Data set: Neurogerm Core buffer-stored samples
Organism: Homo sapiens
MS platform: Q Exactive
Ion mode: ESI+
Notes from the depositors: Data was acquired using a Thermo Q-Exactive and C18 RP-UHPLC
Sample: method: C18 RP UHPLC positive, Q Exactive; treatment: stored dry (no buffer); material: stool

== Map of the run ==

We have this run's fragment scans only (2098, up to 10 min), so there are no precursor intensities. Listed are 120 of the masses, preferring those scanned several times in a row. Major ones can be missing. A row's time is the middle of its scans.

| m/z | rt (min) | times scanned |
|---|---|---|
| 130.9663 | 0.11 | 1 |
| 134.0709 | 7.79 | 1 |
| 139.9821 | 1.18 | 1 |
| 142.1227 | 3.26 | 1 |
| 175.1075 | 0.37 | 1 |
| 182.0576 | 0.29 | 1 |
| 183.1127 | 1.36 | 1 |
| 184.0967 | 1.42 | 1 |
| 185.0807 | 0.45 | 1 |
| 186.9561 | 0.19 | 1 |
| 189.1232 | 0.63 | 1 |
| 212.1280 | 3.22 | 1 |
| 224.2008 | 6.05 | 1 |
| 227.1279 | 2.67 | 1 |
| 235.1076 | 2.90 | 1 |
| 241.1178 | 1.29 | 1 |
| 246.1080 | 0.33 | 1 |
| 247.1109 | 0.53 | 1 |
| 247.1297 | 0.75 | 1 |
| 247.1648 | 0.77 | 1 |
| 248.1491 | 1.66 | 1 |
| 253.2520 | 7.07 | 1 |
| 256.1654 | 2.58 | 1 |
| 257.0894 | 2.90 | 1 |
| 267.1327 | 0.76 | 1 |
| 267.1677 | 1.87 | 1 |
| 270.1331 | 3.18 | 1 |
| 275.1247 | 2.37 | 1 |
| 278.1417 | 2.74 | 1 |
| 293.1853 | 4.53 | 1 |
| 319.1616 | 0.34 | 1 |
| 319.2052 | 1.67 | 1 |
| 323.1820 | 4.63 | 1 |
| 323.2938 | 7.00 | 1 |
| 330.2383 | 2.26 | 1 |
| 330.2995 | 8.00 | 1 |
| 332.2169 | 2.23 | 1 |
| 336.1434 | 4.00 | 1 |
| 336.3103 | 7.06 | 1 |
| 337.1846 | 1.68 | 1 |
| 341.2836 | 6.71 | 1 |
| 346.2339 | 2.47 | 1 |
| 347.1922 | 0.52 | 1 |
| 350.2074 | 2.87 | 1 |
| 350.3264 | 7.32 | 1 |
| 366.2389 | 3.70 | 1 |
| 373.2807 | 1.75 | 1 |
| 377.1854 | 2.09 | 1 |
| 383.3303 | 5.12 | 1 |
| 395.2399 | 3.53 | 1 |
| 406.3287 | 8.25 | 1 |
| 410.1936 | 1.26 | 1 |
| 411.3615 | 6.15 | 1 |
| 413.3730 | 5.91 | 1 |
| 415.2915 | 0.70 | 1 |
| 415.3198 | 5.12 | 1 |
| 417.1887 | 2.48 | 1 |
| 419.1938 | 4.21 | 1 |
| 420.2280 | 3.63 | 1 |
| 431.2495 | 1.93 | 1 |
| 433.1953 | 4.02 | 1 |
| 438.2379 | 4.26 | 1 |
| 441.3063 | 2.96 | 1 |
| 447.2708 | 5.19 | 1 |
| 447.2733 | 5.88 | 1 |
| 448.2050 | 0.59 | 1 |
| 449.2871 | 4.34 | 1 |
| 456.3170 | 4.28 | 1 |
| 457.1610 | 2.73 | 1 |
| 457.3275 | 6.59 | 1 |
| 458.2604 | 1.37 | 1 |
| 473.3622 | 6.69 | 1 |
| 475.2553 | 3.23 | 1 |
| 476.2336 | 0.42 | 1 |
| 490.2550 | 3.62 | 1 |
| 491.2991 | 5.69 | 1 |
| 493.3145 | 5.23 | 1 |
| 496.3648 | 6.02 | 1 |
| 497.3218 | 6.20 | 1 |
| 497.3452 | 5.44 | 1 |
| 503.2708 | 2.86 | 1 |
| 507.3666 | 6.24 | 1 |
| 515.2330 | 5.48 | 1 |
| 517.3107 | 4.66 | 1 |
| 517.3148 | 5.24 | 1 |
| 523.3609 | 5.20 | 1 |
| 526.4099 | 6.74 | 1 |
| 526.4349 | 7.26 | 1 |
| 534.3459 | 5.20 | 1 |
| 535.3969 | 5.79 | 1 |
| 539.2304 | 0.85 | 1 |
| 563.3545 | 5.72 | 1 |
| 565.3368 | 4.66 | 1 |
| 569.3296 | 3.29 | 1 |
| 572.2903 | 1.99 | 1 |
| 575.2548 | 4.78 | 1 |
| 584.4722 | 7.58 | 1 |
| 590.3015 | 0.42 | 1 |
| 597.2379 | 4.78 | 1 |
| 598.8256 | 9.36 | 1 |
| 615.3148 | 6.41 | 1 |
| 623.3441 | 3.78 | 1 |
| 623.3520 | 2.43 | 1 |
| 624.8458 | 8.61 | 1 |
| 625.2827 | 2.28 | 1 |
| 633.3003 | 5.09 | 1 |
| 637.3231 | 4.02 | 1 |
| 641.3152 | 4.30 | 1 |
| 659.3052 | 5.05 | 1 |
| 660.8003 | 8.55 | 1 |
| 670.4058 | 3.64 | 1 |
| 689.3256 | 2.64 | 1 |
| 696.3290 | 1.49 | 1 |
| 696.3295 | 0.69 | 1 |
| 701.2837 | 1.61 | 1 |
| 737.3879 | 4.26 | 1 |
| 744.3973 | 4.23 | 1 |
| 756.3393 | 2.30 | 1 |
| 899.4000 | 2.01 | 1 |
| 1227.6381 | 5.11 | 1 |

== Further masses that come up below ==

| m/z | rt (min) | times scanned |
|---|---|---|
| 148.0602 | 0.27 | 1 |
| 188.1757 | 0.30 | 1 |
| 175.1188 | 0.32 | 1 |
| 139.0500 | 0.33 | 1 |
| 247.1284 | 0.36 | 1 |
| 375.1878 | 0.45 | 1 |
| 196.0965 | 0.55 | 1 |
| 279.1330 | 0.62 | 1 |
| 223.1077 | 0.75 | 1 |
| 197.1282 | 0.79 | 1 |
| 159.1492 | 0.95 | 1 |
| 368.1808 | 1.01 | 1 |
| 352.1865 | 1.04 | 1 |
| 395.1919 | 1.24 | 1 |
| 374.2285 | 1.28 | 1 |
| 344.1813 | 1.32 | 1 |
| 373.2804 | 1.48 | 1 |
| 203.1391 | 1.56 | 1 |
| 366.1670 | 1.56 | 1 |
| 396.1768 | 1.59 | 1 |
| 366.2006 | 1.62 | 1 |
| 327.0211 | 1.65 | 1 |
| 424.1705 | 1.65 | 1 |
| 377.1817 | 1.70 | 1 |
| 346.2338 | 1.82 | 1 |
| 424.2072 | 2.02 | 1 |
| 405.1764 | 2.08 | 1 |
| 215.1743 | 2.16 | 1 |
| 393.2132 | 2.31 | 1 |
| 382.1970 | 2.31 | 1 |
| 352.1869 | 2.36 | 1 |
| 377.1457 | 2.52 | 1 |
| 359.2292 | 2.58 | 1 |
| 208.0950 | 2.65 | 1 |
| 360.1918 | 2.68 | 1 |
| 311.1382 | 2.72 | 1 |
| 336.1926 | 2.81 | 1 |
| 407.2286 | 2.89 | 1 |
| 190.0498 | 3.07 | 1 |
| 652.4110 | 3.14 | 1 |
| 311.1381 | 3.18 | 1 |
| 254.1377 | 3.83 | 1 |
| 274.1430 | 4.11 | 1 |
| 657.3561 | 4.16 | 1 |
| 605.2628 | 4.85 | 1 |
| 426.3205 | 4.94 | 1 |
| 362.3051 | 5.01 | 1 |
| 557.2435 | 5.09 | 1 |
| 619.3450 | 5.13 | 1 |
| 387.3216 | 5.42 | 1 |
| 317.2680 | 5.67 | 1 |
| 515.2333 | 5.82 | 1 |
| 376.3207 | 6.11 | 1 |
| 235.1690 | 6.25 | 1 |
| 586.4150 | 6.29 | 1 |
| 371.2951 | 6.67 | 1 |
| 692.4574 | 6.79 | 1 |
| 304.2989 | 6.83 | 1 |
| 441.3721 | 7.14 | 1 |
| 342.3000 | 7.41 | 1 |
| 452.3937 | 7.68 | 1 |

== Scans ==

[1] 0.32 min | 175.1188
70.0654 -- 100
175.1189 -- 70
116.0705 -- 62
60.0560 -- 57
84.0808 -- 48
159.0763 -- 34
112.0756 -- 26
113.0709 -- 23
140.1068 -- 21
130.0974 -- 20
Formula C6H14N4O2, ion [M+H]+. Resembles Arginine (C(CCC(N)C(=O)O)NC(=N)N) but not peak for peak; possibly an isomer. Compound class: Organic acids and derivatives > Carboxylic acids and derivatives.
Assigned peaks:
m/z 175.1189 C6H15N4O2+ (precursor)
m/z 130.0974 C5H12N3O+
m/z 116.0705 C5H10NO2+
m/z 113.0709 C5H9N2O+
m/z 70.0654 C4H8N+

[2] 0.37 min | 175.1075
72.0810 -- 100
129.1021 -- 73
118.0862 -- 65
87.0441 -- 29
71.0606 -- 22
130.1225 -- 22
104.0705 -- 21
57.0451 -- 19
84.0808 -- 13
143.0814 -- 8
Tentative: Gly-Val (C7H14N2O3, [M+H]+), CC(C)C(NC(=O)CN)C(=O)O, or a close isomer. Compound class: Organic acids and derivatives > Carboxylic acids and derivatives.
Assigned peaks:
m/z 129.1021 C6H13N2O+
m/z 118.0862 C5H12NO2+
m/z 104.0705 C4H10NO2+
m/z 87.0441 C4H7O2+
m/z 84.0808 C5H10N+
m/z 72.0810 C4H10N+

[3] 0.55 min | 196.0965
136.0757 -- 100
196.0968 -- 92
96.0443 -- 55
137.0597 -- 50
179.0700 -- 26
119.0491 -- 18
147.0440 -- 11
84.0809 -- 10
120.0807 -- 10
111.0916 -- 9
Formula C10H13NO3, ion [M+H]+. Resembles Tyrosine methyl ester (COC(=O)C(N)Cc1ccc(O)cc1) but not peak for peak; possibly an isomer. Belongs to Carboxylic acids and derivatives.
Assigned peaks:
m/z 196.0968 C10H14NO3+ (precursor)
m/z 179.0700 C10H11O3+
m/z 147.0440 C9H7O2+
m/z 137.0597 C8H9O2+
m/z 136.0757 C8H10NO+
m/z 119.0491 C8H7O+

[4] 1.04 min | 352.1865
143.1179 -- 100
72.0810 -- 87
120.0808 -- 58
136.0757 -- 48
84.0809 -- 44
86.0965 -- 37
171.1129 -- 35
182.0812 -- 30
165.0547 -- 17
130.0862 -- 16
Tentatively Val-Ala-Tyr, CC(NC(=O)C(N)C(C)C)C(=O)NC(Cc1ccc(O)cc1)C(=O)O or a related isomer (C17H25N3O5, [M+H]+). (p = 0.52).
Assigned peaks:
m/z 182.0812 C9H12NO3+
m/z 171.1129 C8H15N2O2+
m/z 165.0547 C9H9O3+
m/z 143.1179 C7H15N2O+
m/z 136.0757 C8H10NO+
m/z 130.0862 C6H12NO2+
m/z 120.0808 C8H10N+
m/z 86.0965 C5H12N+
m/z 84.0809 C5H10N+
m/z 72.0810 C4H10N+
Ranked candidates for C17H25N3O5 [M+H]+:
Val-Ala-Tyr, CC(NC(=O)C(N)C(C)C)C(=O)NC(Cc1ccc(O)cc1)C(=O)O 0.36
Ala-Val-Tyr, CC(N)C(=O)NC(C(=O)NC(Cc1ccc(O)cc1)C(=O)O)C(C)C 0.03
other 0.61

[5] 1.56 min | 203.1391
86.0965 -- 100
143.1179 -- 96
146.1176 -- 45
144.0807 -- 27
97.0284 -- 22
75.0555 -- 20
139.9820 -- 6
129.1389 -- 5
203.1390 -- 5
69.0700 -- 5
Tentatively methyl (2S)-2-[(2-aminoacetyl)amino]-4-methylpentanoate, COC(=O)C(CC(C)C)NC(=O)CN or a related isomer (C9H18N2O3, [M+H]+). (p = 0.62). Class: Carboxylic acids and derivatives.
Assigned peaks:
m/z 203.1390 C9H19N2O3+ (precursor)
m/z 146.1176 C7H16NO2+
m/z 143.1179 C7H15N2O+
m/z 129.1389 C7H17N2+
m/z 97.0284 C5H5O2+
m/z 86.0965 C5H12N+
m/z 75.0555 C2H7N2O+
m/z 69.0700 C5H9+

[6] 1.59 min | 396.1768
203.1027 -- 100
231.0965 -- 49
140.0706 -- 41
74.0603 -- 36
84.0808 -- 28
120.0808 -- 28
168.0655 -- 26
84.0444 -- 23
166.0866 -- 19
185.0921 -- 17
Tentatively Thr-Glu-Phe, CC(O)C(N)C(=O)NC(CCC(=O)O)C(=O)NC(Cc1ccccc1)C(=O)O or a related isomer (C18H25N3O7, [M+H]+). (p = 0.68). Class: Carboxylic acids and derivatives.
Assigned peaks:
m/z 231.0965 C9H15N2O5+
m/z 203.1027 C8H15N2O4+
m/z 185.0921 C8H13N2O3+
m/z 168.0655 C8H10NO3+
m/z 166.0866 C9H12NO2+
m/z 140.0706 C7H10NO2+
m/z 120.0808 C8H10N+
m/z 84.0808 C5H10N+
m/z 84.0444 C4H6NO+
m/z 74.0603 C3H8NO+

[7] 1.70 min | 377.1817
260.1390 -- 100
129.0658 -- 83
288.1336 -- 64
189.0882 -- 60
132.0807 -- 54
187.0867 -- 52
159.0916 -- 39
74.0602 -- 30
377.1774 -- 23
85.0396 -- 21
Tentatively CC(NC(=O)C(Cc1c[nH]c2ccccc12)NC(=O)C(N)C(C)O)C(=O)O or a related isomer (C18H24N4O5, [M+H]+). (p = 0.55).
Assigned peaks:
m/z 377.1774 C18H25N4O5+ (precursor)
m/z 288.1336 C15H18N3O3+
m/z 260.1390 C14H18N3O2+
m/z 187.0867 C11H11N2O+
m/z 159.0916 C10H11N2+
m/z 132.0807 C9H10N+
m/z 129.0658 C5H9N2O2+
m/z 85.0396 C3H5N2O+
m/z 74.0602 C3H8NO+

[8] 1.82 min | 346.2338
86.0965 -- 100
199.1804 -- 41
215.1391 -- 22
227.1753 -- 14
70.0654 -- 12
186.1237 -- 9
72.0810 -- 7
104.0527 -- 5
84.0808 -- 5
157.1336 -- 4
Tentatively Leu-Leu-Thr, CC(C)CC(N)C(=O)NC(CC(C)C)C(=O)NC(C(=O)O)C(C)O or a related isomer (C16H31N3O5, [M+H]+). (p = 0.50). Class: Polypeptides.
Assigned peaks:
m/z 227.1753 C12H23N2O2+
m/z 215.1391 C10H19N2O3+
m/z 199.1804 C11H23N2O+
m/z 186.1237 C8H16N3O2+
m/z 157.1336 C8H17N2O+
m/z 86.0965 C5H12N+
m/z 84.0808 C5H10N+
m/z 72.0810 C4H10N+
m/z 70.0654 C4H8N+

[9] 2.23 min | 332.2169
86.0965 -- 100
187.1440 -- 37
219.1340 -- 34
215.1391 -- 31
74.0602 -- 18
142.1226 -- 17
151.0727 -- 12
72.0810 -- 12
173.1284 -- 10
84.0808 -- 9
Tentatively Ile-Thr-Val, CCC(C)C(N)C(=O)NC(C(=O)NC(C(=O)O)C(C)C)C(C)O or a related isomer (C15H29N3O5, [M+H]+). (p = 0.52). Class: Polypeptides.
Assigned peaks:
m/z 219.1340 C9H19N2O4+
m/z 215.1391 C10H19N2O3+
m/z 187.1440 C9H19N2O2+
m/z 173.1284 C8H17N2O2+
m/z 142.1226 C8H16NO+
m/z 86.0965 C5H12N+
m/z 84.0808 C5H10N+
m/z 74.0602 C3H8NO+
m/z 72.0810 C4H10N+
Ranked candidates for C15H29N3O5 [M+H]+:
Ile-Thr-Val, CCC(C)C(N)C(=O)NC(C(=O)NC(C(=O)O)C(C)C)C(C)O 0.41
Leu-Thr-Val, CC(C)CC(N)C(=O)NC(C(=O)NC(C(=O)O)C(C)C)C(C)O 0.07
other 0.52

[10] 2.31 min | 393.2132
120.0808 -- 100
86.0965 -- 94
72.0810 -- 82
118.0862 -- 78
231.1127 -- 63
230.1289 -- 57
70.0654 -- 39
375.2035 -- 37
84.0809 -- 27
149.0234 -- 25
[M+H]+ of C19H28N4O5; probably Gln-Phe-Val, CC(C)C(NC(=O)C(Cc1ccccc1)NC(=O)C(N)CCC(N)=O)C(=O)O or a near isomer. (p = 0.71). Class: Polypeptides.
Assigned peaks:
m/z 375.2035 C19H27N4O4+
m/z 231.1127 C13H15N2O2+
m/z 230.1289 C13H16N3O+
m/z 149.0234 C8H5O3+
m/z 120.0808 C8H10N+
m/z 118.0862 C5H12NO2+
m/z 86.0965 C5H12N+
m/z 84.0809 C5H10N+
m/z 72.0810 C4H10N+
m/z 70.0654 C4H8N+

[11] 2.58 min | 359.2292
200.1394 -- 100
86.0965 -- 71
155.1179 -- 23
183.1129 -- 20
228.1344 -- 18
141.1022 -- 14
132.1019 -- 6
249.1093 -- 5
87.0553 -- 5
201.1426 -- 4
Tentatively Asn-Leu-Ile, CCC(C)C(NC(=O)C(CC(C)C)NC(=O)C(N)CC(N)=O)C(=O)O or a related isomer (C16H30N4O5, [M+H]+). (p = 0.52). Class: Polypeptides.
Assigned peaks:
m/z 228.1344 C10H18N3O3+
m/z 200.1394 C9H18N3O2+
m/z 183.1129 C9H15N2O2+
m/z 155.1179 C8H15N2O+
m/z 141.1022 C7H13N2O+
m/z 132.1019 C6H14NO2+
m/z 87.0553 C3H7N2O+
m/z 86.0965 C5H12N+

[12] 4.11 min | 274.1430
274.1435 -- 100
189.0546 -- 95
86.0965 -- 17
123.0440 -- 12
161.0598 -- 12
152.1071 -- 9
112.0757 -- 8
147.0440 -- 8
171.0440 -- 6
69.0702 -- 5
[M+H]+ of C16H19NO3; best candidate, uncertain: O=C(C=CC=Cc1ccc(O)c(O)c1)N1CCCCC1. (p = 0.66). Class: Piperidines.
Assigned peaks:
m/z 274.1435 C16H20NO3+ (precursor)
m/z 189.0546 C11H9O3+
m/z 171.0440 C11H7O2+
m/z 161.0598 C10H9O2+
m/z 152.1071 C9H14NO+
m/z 147.0440 C9H7O2+
m/z 123.0440 C7H7O2+
m/z 112.0757 C6H10NO+
m/z 86.0965 C5H12N+
m/z 69.0702 C5H9+
Ranked candidates for C16H19NO3 [M+H]+:
O=C(C=CC=Cc1ccc(O)c(O)c1)N1CCCCC1 0.66
other 0.34

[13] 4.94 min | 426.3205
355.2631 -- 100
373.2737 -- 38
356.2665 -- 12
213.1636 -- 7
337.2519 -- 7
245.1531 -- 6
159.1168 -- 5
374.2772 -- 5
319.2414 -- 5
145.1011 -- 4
Putatively cholic acid (C24H40O5, [M+NH4]+): CC(CCC(=O)O)C1CCC2C3C(O)CC4CC(O)CCC4(C)C3CC(O)C12C. Belongs to Lipids and lipid-like molecules > Steroids and steroid derivatives.
Assigned peaks:
m/z 373.2737 C24H37O3+
m/z 355.2631 C24H35O2+
m/z 337.2519 C24H33O+
m/z 213.1636 C16H21+
m/z 159.1168 C12H15+
m/z 145.1011 C11H13+

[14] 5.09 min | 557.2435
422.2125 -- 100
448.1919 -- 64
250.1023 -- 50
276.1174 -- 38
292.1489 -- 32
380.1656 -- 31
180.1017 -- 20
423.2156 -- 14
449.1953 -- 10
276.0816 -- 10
Tentatively O-Hydroxyatorvastatin lactone, CC(C)c1c(C(=O)Nc2ccccc2O)c(-c2ccccc2)c(-c2ccc(F)cc2)n1CCC1CC(O)CC(=O)O1 or a related isomer (C33H33FN2O5, [M+H]+). (p = 0.50). Class: Pyrroles.
Assigned peaks:
m/z 292.1489 C20H19FN+
m/z 276.1174 C19H15FN+
m/z 250.1023 C17H13FN+
m/z 180.1017 C10H14NO2+
Ranked candidates for C33H33FN2O5 [M+H]+:
O-Hydroxyatorvastatin lactone, CC(C)c1c(C(=O)Nc2ccccc2O)c(-c2ccccc2)c(-c2ccc(F)cc2)n1CCC1CC(O)CC(=O)O1 0.28
P-Hydroxyatorvastatin lactone, CC(C)c1c(C(=O)Nc2ccc(O)cc2)c(-c2ccccc2)c(-c2ccc(F)cc2)n1CCC1CC(O)CC(=O)O1 0.09
other 0.63

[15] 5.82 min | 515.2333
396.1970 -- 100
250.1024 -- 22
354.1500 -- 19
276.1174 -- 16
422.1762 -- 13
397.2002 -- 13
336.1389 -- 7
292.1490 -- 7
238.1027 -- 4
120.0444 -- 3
Likely CC(C)c1c(C(=O)Nc2ccccc2)c(-c2ccccc2)c(-c2ccc(F)cc2)n1CCC(O)CC(=O)O (C31H31FN2O4, [M+H]+). (p = 0.71). Class: Pyrroles.
Assigned peaks:
m/z 292.1490 C20H19FN+
m/z 276.1174 C19H15FN+
m/z 250.1024 C17H13FN+
Ranked candidates for C31H31FN2O4 [M+H]+:
CC(C)c1c(C(=O)Nc2ccccc2)c(-c2ccccc2)c(-c2ccc(F)cc2)n1CCC(O)CC(=O)O 0.71
other 0.29

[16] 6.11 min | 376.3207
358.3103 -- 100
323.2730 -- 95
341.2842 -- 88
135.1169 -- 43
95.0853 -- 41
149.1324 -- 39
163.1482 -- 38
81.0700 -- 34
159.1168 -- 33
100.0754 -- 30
Tentatively CC(CCC(N)=O)C1CCC2C3CCC4CC(O)CCC4(C)C3CCC12C or a related isomer (C24H41NO2, [M+H]+). (p = 0.52). Class: Steroids and steroid derivatives.
Assigned peaks:
m/z 358.3103 C24H40NO+
m/z 341.2842 C24H37O+
m/z 323.2730 C24H35+
m/z 163.1482 C12H19+
m/z 159.1168 C12H15+
m/z 149.1324 C11H17+
m/z 135.1169 C10H15+
m/z 100.0754 C5H10NO+
m/z 95.0853 C7H11+
m/z 81.0700 C6H9+
Ranked candidates for C24H41NO2 [M+H]+:
CC(CCC(N)=O)C1CCC2C3CCC4CC(O)CCC4(C)C3CCC12C 0.36
CC(CCC(N)=O)C1CCC2C3C(O)CC4CCCCC4(C)C3CCC12C 0.13
other 0.51

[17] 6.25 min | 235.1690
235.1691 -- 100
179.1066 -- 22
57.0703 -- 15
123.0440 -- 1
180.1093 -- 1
Tentatively 3,5-Ditert-butyl-4-hydroxybenzaldehyde, CC(C)(C)c1cc(C=O)cc(C(C)(C)C)c1O or a related isomer (C15H22O2, [M+H]+). (p = 0.59).
Assigned peaks:
m/z 235.1691 C15H23O2+ (precursor)
m/z 179.1066 C11H15O2+
m/z 123.0440 C7H7O2+
m/z 57.0703 C4H9+
Ranked candidates for C15H22O2 [M+H]+:
3,5-Ditert-butyl-4-hydroxybenzaldehyde, CC(C)(C)c1cc(C=O)cc(C(C)(C)C)c1O 0.44
3,5-Di-tert-butylsalicylaldehyde, CC(C)(C)c1cc(C=O)c(O)c(C(C)(C)C)c1 0.06
other 0.50

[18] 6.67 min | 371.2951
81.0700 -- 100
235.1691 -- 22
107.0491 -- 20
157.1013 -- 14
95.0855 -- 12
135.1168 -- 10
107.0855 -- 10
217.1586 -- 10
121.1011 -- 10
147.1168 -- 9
[M+H-2H2O]+ of C25H42O4; probably Methyl Deoxycholate, COC(=O)CCC(C)C1CCC2C3CCC4CC(O)CCC4(C)C3CC(O)C12C or a near isomer. (p = 0.72). Class: Steroids and steroid derivatives. A better scan would help confirm this.
Assigned peaks:
m/z 235.1691 C15H23O2+
m/z 217.1586 C15H21O+
m/z 157.1013 C12H13+
m/z 147.1168 C11H15+
m/z 135.1168 C10H15+
m/z 121.1011 C9H13+
m/z 107.0855 C8H11+
m/z 107.0491 C7H7O+
m/z 95.0855 C7H11+
m/z 81.0700 C6H9+
Ranked candidates:
Methyl Deoxycholate, COC(=O)CCC(C)C1CCC2C3CCC4CC(O)CCC4(C)C3CC(O)C12C as [M+H-2H2O]+ 0.39
COC(=O)CCC(C)C1CCC2C3C(O)CC4CC(O)CCC4(C)C3CCC12C as [M+H-2H2O]+ 0.05
COC(=O)CCC(C)C1CCC2C3CCC4C=CCCC4(C)C3CC(O)C12C as [M+H-H2O]+ 0.04
COC(=O)CCC(C)C1CCC2C3CCC4CC(O)CCC4(C)C3C(O)CC12C as [M+H-2H2O]+ 0.04
CC(CCC(=O)O)C1(C)CCC2C3C(O)CC4CC(O)CCC4(C)C3CCC21C as [M+H-2H2O]+ 0.03
other 0.45

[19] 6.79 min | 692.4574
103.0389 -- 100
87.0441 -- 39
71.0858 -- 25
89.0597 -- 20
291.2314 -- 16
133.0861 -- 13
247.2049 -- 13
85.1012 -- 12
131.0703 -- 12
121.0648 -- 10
Tentatively CCCCCCCCCc1ccc(OCCOCCOCCOCCOCCOCCOCCOCCOCCOCC(=O)O)cc1 or a related isomer (C35H62O12, [M+NH4]+). (p = 0.53).
Assigned peaks:
m/z 291.2314 C19H31O2+
m/z 247.2049 C17H27O+
m/z 133.0861 C6H13O3+
m/z 131.0703 C6H11O3+
m/z 121.0648 C8H9O+
m/z 103.0389 C4H7O3+
m/z 89.0597 C4H9O2+
m/z 87.0441 C4H7O2+
m/z 85.1012 C6H13+
m/z 71.0858 C5H11+
Ranked candidates for C35H62O12 [M+NH4]+:
CCCCCCCCCc1ccc(OCCOCCOCCOCCOCCOCCOCCOCCOCCOCC(=O)O)cc1 0.42
CCC(C)CCC(CC)c1ccc(OCCOCCOCCOCCOCCOCCOCCOCCOCCOCC(=O)O)cc1 0.06
other 0.52

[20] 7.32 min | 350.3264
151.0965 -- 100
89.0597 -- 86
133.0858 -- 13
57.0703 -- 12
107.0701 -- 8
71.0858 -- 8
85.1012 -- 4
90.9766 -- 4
Tentatively 2-[2-(2-tridecoxyethoxy)ethoxy]ethanol, CCCCCCCCCCCCCOCCOCCOCCO or a related isomer (C19H40O4, [M+NH4]+). (p = 0.57). Class: Organooxygen compounds.
Assigned peaks:
m/z 151.0965 C6H15O4+
m/z 107.0701 C4H11O3+
m/z 85.1012 C6H13+
m/z 71.0858 C5H11+
m/z 57.0703 C4H9+

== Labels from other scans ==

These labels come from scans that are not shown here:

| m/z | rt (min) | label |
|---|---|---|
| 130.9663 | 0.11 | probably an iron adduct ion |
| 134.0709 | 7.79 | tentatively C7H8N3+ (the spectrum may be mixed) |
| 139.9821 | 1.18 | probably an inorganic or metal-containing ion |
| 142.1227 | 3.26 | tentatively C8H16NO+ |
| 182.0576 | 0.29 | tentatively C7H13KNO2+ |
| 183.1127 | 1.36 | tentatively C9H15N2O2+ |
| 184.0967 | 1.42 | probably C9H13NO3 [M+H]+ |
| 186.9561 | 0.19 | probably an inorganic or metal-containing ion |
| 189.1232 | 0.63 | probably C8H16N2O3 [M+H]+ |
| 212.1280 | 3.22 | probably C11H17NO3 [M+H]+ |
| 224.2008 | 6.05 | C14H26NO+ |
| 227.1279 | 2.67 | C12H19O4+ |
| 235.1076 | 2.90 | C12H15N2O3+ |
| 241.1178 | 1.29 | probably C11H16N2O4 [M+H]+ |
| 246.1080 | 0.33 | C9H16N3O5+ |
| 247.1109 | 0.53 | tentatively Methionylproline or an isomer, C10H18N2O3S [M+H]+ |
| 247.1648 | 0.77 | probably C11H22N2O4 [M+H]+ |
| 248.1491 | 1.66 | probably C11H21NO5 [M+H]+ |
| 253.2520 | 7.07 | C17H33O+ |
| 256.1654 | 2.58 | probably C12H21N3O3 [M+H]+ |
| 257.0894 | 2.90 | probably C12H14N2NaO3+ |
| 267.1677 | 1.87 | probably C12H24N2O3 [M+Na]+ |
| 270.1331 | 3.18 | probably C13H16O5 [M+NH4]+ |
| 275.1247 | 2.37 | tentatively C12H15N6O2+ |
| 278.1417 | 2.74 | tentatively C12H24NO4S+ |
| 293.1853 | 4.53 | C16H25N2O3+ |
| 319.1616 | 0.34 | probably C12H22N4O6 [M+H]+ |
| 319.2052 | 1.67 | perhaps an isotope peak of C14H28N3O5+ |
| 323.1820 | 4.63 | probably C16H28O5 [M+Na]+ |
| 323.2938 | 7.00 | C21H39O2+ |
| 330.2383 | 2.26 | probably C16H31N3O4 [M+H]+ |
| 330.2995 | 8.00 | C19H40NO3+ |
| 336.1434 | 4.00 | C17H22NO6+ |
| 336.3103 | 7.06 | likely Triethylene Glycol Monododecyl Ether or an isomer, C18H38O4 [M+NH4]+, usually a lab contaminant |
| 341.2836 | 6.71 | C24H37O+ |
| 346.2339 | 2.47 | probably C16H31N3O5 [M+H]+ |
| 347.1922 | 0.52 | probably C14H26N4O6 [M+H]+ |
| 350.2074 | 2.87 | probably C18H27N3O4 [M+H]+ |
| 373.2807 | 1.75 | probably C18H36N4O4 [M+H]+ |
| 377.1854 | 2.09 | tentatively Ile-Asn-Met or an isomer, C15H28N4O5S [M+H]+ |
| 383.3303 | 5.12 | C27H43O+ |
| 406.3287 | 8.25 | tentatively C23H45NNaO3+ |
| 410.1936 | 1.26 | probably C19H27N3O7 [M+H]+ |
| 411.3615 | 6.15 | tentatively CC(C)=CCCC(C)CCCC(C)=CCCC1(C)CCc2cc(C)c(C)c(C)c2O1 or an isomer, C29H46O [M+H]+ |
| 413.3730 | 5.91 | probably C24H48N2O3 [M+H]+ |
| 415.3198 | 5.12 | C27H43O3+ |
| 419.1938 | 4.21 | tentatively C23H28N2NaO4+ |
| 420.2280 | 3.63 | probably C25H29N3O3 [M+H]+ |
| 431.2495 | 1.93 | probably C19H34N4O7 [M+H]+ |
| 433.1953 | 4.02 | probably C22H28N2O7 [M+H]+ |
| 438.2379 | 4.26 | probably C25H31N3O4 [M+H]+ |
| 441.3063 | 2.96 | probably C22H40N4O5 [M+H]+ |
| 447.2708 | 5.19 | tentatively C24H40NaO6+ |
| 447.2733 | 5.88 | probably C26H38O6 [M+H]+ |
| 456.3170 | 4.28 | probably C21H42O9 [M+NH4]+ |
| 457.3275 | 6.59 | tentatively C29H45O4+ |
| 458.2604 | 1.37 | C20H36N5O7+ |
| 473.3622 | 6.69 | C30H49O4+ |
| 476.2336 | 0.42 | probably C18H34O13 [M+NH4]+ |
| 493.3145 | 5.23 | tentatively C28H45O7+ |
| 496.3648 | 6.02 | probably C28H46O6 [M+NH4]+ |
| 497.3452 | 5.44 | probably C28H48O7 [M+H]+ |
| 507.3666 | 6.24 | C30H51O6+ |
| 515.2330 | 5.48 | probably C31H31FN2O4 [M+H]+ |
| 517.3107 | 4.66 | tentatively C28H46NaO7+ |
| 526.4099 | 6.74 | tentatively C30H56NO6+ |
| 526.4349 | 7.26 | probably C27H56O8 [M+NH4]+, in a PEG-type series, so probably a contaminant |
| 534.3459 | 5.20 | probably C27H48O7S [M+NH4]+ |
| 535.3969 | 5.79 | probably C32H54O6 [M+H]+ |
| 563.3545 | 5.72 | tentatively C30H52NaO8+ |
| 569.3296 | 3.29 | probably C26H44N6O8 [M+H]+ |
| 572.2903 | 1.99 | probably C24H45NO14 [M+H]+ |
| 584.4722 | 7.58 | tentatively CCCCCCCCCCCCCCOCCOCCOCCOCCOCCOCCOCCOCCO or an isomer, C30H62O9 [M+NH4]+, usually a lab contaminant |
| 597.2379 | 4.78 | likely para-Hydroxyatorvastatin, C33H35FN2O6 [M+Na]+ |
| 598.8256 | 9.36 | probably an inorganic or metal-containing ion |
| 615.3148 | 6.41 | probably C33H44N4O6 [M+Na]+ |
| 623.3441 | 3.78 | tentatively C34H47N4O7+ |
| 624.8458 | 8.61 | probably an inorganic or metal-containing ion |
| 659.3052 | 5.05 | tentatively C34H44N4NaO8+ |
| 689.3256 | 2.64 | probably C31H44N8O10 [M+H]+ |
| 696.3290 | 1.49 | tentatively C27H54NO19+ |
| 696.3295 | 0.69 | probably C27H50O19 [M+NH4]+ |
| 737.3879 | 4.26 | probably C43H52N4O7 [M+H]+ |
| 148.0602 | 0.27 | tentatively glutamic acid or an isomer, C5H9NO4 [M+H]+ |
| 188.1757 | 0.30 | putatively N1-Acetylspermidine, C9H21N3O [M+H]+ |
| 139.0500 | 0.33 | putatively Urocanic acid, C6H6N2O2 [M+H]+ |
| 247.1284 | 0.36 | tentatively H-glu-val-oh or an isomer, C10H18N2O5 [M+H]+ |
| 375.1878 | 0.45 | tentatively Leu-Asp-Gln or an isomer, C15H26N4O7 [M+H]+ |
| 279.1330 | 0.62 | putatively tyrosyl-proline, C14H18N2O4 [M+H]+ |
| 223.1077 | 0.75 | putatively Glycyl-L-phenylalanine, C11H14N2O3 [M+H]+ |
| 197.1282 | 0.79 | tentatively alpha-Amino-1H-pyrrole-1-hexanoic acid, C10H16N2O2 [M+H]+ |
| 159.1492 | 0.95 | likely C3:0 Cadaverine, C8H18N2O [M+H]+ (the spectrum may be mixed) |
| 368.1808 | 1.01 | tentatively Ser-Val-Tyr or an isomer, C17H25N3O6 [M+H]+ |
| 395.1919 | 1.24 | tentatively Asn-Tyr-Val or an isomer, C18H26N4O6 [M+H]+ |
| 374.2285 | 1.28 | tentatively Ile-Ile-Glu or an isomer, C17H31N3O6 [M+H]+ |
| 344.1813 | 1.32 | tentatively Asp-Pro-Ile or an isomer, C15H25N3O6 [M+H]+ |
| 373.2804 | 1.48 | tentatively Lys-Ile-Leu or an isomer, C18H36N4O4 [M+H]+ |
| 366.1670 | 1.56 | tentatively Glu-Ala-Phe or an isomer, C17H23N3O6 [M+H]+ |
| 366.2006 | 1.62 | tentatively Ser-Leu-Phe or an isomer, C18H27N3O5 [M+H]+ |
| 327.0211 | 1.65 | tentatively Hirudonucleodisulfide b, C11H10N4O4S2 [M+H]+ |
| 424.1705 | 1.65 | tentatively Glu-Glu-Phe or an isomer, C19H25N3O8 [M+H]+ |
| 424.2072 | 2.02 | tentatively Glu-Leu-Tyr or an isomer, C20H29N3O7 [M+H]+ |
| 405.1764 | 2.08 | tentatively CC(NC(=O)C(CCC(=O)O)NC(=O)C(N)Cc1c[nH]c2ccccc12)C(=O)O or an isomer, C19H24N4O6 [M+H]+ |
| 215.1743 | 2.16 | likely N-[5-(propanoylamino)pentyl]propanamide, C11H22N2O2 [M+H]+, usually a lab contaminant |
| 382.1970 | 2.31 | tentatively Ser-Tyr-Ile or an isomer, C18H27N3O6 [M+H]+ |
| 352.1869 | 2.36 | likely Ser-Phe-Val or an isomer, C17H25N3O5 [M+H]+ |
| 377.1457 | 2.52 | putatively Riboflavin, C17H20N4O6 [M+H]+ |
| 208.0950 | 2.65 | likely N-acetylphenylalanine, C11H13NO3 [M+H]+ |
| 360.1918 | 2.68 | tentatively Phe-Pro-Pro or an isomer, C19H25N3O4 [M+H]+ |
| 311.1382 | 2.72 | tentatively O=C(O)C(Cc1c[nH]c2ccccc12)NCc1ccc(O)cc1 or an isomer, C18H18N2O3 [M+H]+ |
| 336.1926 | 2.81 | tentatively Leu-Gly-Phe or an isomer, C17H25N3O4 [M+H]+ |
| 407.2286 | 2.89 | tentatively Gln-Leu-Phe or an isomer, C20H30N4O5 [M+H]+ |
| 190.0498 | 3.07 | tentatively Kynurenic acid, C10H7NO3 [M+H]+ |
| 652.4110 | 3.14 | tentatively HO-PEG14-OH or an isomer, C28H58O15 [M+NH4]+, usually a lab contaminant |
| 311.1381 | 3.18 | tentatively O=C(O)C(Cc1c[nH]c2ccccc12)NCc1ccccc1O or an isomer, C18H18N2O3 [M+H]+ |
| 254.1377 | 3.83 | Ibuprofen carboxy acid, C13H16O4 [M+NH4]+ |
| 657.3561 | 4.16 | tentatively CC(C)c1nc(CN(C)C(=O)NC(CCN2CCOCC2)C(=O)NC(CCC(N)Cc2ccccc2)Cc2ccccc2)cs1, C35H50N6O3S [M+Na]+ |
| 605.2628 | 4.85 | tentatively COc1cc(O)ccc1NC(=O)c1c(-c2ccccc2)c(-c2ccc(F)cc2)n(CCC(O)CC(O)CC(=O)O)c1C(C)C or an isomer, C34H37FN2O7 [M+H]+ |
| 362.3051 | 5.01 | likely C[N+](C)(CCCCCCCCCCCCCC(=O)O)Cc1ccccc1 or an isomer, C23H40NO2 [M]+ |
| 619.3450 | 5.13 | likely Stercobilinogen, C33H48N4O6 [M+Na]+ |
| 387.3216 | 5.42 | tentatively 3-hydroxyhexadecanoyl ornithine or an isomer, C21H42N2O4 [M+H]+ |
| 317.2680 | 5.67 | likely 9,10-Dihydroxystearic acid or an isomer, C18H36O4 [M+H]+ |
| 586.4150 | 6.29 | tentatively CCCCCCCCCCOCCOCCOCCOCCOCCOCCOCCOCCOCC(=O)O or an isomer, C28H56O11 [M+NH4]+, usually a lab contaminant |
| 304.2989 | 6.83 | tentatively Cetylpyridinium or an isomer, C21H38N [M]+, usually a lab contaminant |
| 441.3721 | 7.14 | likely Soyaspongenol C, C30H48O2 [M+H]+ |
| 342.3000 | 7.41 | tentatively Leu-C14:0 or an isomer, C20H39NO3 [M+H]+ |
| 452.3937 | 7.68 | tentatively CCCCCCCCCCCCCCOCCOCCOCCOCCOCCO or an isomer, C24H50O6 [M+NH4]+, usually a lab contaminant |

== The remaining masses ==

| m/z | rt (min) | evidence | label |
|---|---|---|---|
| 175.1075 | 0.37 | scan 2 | tentatively Gly-Val or an isomer, C7H14N2O3 [M+H]+ |
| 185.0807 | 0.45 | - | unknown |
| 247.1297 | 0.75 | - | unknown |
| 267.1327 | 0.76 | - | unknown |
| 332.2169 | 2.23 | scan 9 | tentatively Ile-Thr-Val or an isomer, C15H29N3O5 [M+H]+ |
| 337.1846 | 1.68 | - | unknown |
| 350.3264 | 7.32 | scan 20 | tentatively 2-[2-(2-tridecoxyethoxy)ethoxy]ethanol or an isomer, C19H40O4 [M+NH4]+, usually a lab contaminant |
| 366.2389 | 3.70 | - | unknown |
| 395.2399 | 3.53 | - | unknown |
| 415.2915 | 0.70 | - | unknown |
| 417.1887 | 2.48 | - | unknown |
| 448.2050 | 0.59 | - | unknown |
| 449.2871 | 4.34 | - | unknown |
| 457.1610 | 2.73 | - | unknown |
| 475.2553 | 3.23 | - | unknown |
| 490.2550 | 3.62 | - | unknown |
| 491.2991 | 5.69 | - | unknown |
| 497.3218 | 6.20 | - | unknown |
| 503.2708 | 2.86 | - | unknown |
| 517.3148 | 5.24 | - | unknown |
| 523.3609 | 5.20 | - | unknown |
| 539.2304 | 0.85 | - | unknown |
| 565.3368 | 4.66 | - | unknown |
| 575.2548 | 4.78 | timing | probably [M+H]+ of the molecule that gives 597.2379 (likely para-Hydroxyatorvastatin) |
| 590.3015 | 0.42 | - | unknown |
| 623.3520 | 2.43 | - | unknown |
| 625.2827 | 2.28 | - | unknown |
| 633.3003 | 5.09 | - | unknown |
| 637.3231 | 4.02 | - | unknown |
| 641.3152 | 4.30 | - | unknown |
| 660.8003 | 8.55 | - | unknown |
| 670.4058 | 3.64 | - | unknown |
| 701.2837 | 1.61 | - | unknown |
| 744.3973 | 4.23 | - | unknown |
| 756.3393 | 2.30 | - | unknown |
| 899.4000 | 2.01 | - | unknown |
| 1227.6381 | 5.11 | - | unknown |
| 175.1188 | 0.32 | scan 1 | tentatively Arginine or an isomer, C6H14N4O2 [M+H]+ |
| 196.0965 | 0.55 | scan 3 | tentatively Tyrosine methyl ester or an isomer, C10H13NO3 [M+H]+ |
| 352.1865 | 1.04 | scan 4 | tentatively Val-Ala-Tyr or an isomer, C17H25N3O5 [M+H]+ |
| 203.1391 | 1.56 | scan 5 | tentatively methyl (2S)-2-[(2-aminoacetyl)amino]-4-methylpentanoate or an isomer, C9H18N2O3 [M+H]+ |
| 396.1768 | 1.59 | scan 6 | tentatively Thr-Glu-Phe or an isomer, C18H25N3O7 [M+H]+ |
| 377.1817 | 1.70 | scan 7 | tentatively CC(NC(=O)C(Cc1c[nH]c2ccccc12)NC(=O)C(N)C(C)O)C(=O)O or an isomer, C18H24N4O5 [M+H]+ |
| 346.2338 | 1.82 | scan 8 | tentatively Leu-Leu-Thr or an isomer, C16H31N3O5 [M+H]+ |
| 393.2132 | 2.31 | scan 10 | likely Gln-Phe-Val or an isomer, C19H28N4O5 [M+H]+ |
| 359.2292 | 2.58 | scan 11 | tentatively Asn-Leu-Ile or an isomer, C16H30N4O5 [M+H]+ |
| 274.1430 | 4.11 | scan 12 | tentatively O=C(C=CC=Cc1ccc(O)c(O)c1)N1CCCCC1, C16H19NO3 [M+H]+ |
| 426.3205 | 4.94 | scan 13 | putatively cholic acid, C24H40O5 [M+NH4]+ |
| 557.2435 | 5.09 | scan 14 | tentatively O-Hydroxyatorvastatin lactone or an isomer, C33H33FN2O5 [M+H]+ |
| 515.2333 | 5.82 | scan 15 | likely CC(C)c1c(C(=O)Nc2ccccc2)c(-c2ccccc2)c(-c2ccc(F)cc2)n1CCC(O)CC(=O)O, C31H31FN2O4 [M+H]+ |
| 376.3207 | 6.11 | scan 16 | tentatively CC(CCC(N)=O)C1CCC2C3CCC4CC(O)CCC4(C)C3CCC12C or an isomer, C24H41NO2 [M+H]+ |
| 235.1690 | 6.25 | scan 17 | tentatively 3,5-Ditert-butyl-4-hydroxybenzaldehyde or an isomer, C15H22O2 [M+H]+, usually a lab contaminant |
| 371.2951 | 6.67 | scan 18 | likely Methyl Deoxycholate or an isomer, C25H42O4 [M+H-2H2O]+ |
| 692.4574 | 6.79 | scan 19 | tentatively CCCCCCCCCc1ccc(OCCOCCOCCOCCOCCOCCOCCOCCOCCOCC(=O)O)cc1 or an isomer, C35H62O12 [M+NH4]+, usually a lab contaminant |

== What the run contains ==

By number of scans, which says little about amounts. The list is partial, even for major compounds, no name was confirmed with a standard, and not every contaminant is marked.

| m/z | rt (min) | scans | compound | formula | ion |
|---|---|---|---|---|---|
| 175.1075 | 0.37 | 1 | tentatively Gly-Val or an isomer | C7H14N2O3 | [M+H]+ |
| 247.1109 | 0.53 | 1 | tentatively Methionylproline or an isomer | C10H18N2O3S | [M+H]+ |
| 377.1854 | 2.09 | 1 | tentatively Ile-Asn-Met or an isomer | C15H28N4O5S | [M+H]+ |
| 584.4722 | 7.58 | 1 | tentatively CCCCCCCCCCCCCCOCCOCCOCCOCCOCCOCCOCCOCCO or an isomer, usually a lab contaminant | C30H62O9 | [M+NH4]+ |
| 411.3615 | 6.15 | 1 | tentatively CC(C)=CCCC(C)CCCC(C)=CCCC1(C)CCc2cc(C)c(C)c(C)c2O1 or an isomer | C29H46O | [M+H]+ |
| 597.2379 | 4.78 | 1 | likely para-Hydroxyatorvastatin | C33H35FN2O6 | [M+Na]+ |
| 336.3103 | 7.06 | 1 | likely Triethylene Glycol Monododecyl Ether or an isomer, usually a lab contaminant | C18H38O4 | [M+NH4]+ |
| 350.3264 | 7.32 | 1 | tentatively 2-[2-(2-tridecoxyethoxy)ethoxy]ethanol or an isomer, usually a lab contaminant | C19H40O4 | [M+NH4]+ |
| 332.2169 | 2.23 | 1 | tentatively Ile-Thr-Val or an isomer | C15H29N3O5 | [M+H]+ |
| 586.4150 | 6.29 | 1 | tentatively CCCCCCCCCCOCCOCCOCCOCCOCCOCCOCCOCCOCC(=O)O or an isomer, usually a lab contaminant | C28H56O11 | [M+NH4]+ |
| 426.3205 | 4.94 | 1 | putatively cholic acid | C24H40O5 | [M+NH4]+ |
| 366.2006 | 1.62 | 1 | tentatively Ser-Leu-Phe or an isomer | C18H27N3O5 | [M+H]+ |
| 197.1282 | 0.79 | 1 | tentatively alpha-Amino-1H-pyrrole-1-hexanoic acid | C10H16N2O2 | [M+H]+ |
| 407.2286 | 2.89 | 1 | tentatively Gln-Leu-Phe or an isomer | C20H30N4O5 | [M+H]+ |
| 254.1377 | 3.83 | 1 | Ibuprofen carboxy acid | C13H16O4 | [M+NH4]+ |
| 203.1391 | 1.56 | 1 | tentatively methyl (2S)-2-[(2-aminoacetyl)amino]-4-methylpentanoate or an isomer | C9H18N2O3 | [M+H]+ |
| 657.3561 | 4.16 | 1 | tentatively CC(C)c1nc(CN(C)C(=O)NC(CCN2CCOCC2)C(=O)NC(CCC(N)Cc2ccccc2)Cc2ccccc2)cs1 | C35H50N6O3S | [M+Na]+ |
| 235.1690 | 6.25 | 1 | tentatively 3,5-Ditert-butyl-4-hydroxybenzaldehyde or an isomer, usually a lab contaminant | C15H22O2 | [M+H]+ |
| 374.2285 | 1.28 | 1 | tentatively Ile-Ile-Glu or an isomer | C17H31N3O6 | [M+H]+ |
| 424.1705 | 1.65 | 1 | tentatively Glu-Glu-Phe or an isomer | C19H25N3O8 | [M+H]+ |
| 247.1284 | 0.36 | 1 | tentatively H-glu-val-oh or an isomer | C10H18N2O5 | [M+H]+ |
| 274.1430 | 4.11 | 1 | tentatively O=C(C=CC=Cc1ccc(O)c(O)c1)N1CCCCC1 | C16H19NO3 | [M+H]+ |
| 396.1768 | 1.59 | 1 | tentatively Thr-Glu-Phe or an isomer | C18H25N3O7 | [M+H]+ |
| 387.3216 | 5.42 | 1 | tentatively 3-hydroxyhexadecanoyl ornithine or an isomer | C21H42N2O4 | [M+H]+ |
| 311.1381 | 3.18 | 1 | tentatively O=C(O)C(Cc1c[nH]c2ccccc12)NCc1ccccc1O or an isomer | C18H18N2O3 | [M+H]+ |
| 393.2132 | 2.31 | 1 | likely Gln-Phe-Val or an isomer | C19H28N4O5 | [M+H]+ |
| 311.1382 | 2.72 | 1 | tentatively O=C(O)C(Cc1c[nH]c2ccccc12)NCc1ccc(O)cc1 or an isomer | C18H18N2O3 | [M+H]+ |
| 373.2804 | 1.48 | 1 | tentatively Lys-Ile-Leu or an isomer | C18H36N4O4 | [M+H]+ |
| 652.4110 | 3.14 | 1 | tentatively HO-PEG14-OH or an isomer, usually a lab contaminant | C28H58O15 | [M+NH4]+ |
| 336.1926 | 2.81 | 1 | tentatively Leu-Gly-Phe or an isomer | C17H25N3O4 | [M+H]+ |
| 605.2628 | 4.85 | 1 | tentatively COc1cc(O)ccc1NC(=O)c1c(-c2ccccc2)c(-c2ccc(F)cc2)n(CCC(O)CC(O)CC(=O)O)c1C(C)C or an isomer | C34H37FN2O7 | [M+H]+ |
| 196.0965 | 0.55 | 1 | tentatively Tyrosine methyl ester or an isomer | C10H13NO3 | [M+H]+ |
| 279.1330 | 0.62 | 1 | putatively tyrosyl-proline | C14H18N2O4 | [M+H]+ |
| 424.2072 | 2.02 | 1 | tentatively Glu-Leu-Tyr or an isomer | C20H29N3O7 | [M+H]+ |
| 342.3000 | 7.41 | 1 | tentatively Leu-C14:0 or an isomer | C20H39NO3 | [M+H]+ |
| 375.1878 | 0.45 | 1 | tentatively Leu-Asp-Gln or an isomer | C15H26N4O7 | [M+H]+ |
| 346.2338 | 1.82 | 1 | tentatively Leu-Leu-Thr or an isomer | C16H31N3O5 | [M+H]+ |
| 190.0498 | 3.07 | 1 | tentatively Kynurenic acid | C10H7NO3 | [M+H]+ |
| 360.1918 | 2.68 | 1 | tentatively Phe-Pro-Pro or an isomer | C19H25N3O4 | [M+H]+ |
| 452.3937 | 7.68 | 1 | tentatively CCCCCCCCCCCCCCOCCOCCOCCOCCOCCO or an isomer, usually a lab contaminant | C24H50O6 | [M+NH4]+ |
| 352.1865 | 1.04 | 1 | tentatively Val-Ala-Tyr or an isomer | C17H25N3O5 | [M+H]+ |
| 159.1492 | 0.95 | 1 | likely C3:0 Cadaverine (the spectrum may be mixed) | C8H18N2O | [M+H]+ |
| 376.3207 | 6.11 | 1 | tentatively CC(CCC(N)=O)C1CCC2C3CCC4CC(O)CCC4(C)C3CCC12C or an isomer | C24H41NO2 | [M+H]+ |
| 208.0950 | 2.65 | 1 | likely N-acetylphenylalanine | C11H13NO3 | [M+H]+ |
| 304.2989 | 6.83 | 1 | tentatively Cetylpyridinium or an isomer, usually a lab contaminant | C21H38N | [M]+ |
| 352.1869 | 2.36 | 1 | likely Ser-Phe-Val or an isomer | C17H25N3O5 | [M+H]+ |
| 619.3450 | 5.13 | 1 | likely Stercobilinogen | C33H48N4O6 | [M+Na]+ |
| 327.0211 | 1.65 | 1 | tentatively Hirudonucleodisulfide b | C11H10N4O4S2 | [M+H]+ |
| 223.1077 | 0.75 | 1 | putatively Glycyl-L-phenylalanine | C11H14N2O3 | [M+H]+ |
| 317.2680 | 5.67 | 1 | likely 9,10-Dihydroxystearic acid or an isomer | C18H36O4 | [M+H]+ |
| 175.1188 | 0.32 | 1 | tentatively Arginine or an isomer | C6H14N4O2 | [M+H]+ |
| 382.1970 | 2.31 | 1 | tentatively Ser-Tyr-Ile or an isomer | C18H27N3O6 | [M+H]+ |
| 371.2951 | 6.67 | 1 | likely Methyl Deoxycholate or an isomer | C25H42O4 | [M+H-2H2O]+ |
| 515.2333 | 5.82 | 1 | likely CC(C)c1c(C(=O)Nc2ccccc2)c(-c2ccccc2)c(-c2ccc(F)cc2)n1CCC(O)CC(=O)O | C31H31FN2O4 | [M+H]+ |
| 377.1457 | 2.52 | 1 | putatively Riboflavin | C17H20N4O6 | [M+H]+ |
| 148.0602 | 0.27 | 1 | tentatively glutamic acid or an isomer | C5H9NO4 | [M+H]+ |
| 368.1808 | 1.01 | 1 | tentatively Ser-Val-Tyr or an isomer | C17H25N3O6 | [M+H]+ |
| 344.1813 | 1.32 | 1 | tentatively Asp-Pro-Ile or an isomer | C15H25N3O6 | [M+H]+ |
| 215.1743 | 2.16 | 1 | likely N-[5-(propanoylamino)pentyl]propanamide, usually a lab contaminant | C11H22N2O2 | [M+H]+ |
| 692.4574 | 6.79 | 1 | tentatively CCCCCCCCCc1ccc(OCCOCCOCCOCCOCCOCCOCCOCCOCCOCC(=O)O)cc1 or an isomer, usually a lab contaminant | C35H62O12 | [M+NH4]+ |
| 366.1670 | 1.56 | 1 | tentatively Glu-Ala-Phe or an isomer | C17H23N3O6 | [M+H]+ |
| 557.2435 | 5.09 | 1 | tentatively O-Hydroxyatorvastatin lactone or an isomer | C33H33FN2O5 | [M+H]+ |
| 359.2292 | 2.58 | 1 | tentatively Asn-Leu-Ile or an isomer | C16H30N4O5 | [M+H]+ |
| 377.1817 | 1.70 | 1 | tentatively CC(NC(=O)C(Cc1c[nH]c2ccccc12)NC(=O)C(N)C(C)O)C(=O)O or an isomer | C18H24N4O5 | [M+H]+ |
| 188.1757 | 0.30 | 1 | putatively N1-Acetylspermidine | C9H21N3O | [M+H]+ |
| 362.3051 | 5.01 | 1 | likely C[N+](C)(CCCCCCCCCCCCCC(=O)O)Cc1ccccc1 or an isomer | C23H40NO2 | [M]+ |
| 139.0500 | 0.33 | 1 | putatively Urocanic acid | C6H6N2O2 | [M+H]+ |
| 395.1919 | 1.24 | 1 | tentatively Asn-Tyr-Val or an isomer | C18H26N4O6 | [M+H]+ |
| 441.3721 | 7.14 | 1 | likely Soyaspongenol C | C30H48O2 | [M+H]+ |
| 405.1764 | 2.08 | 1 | tentatively CC(NC(=O)C(CCC(=O)O)NC(=O)C(N)Cc1c[nH]c2ccccc12)C(=O)O or an isomer | C19H24N4O6 | [M+H]+ |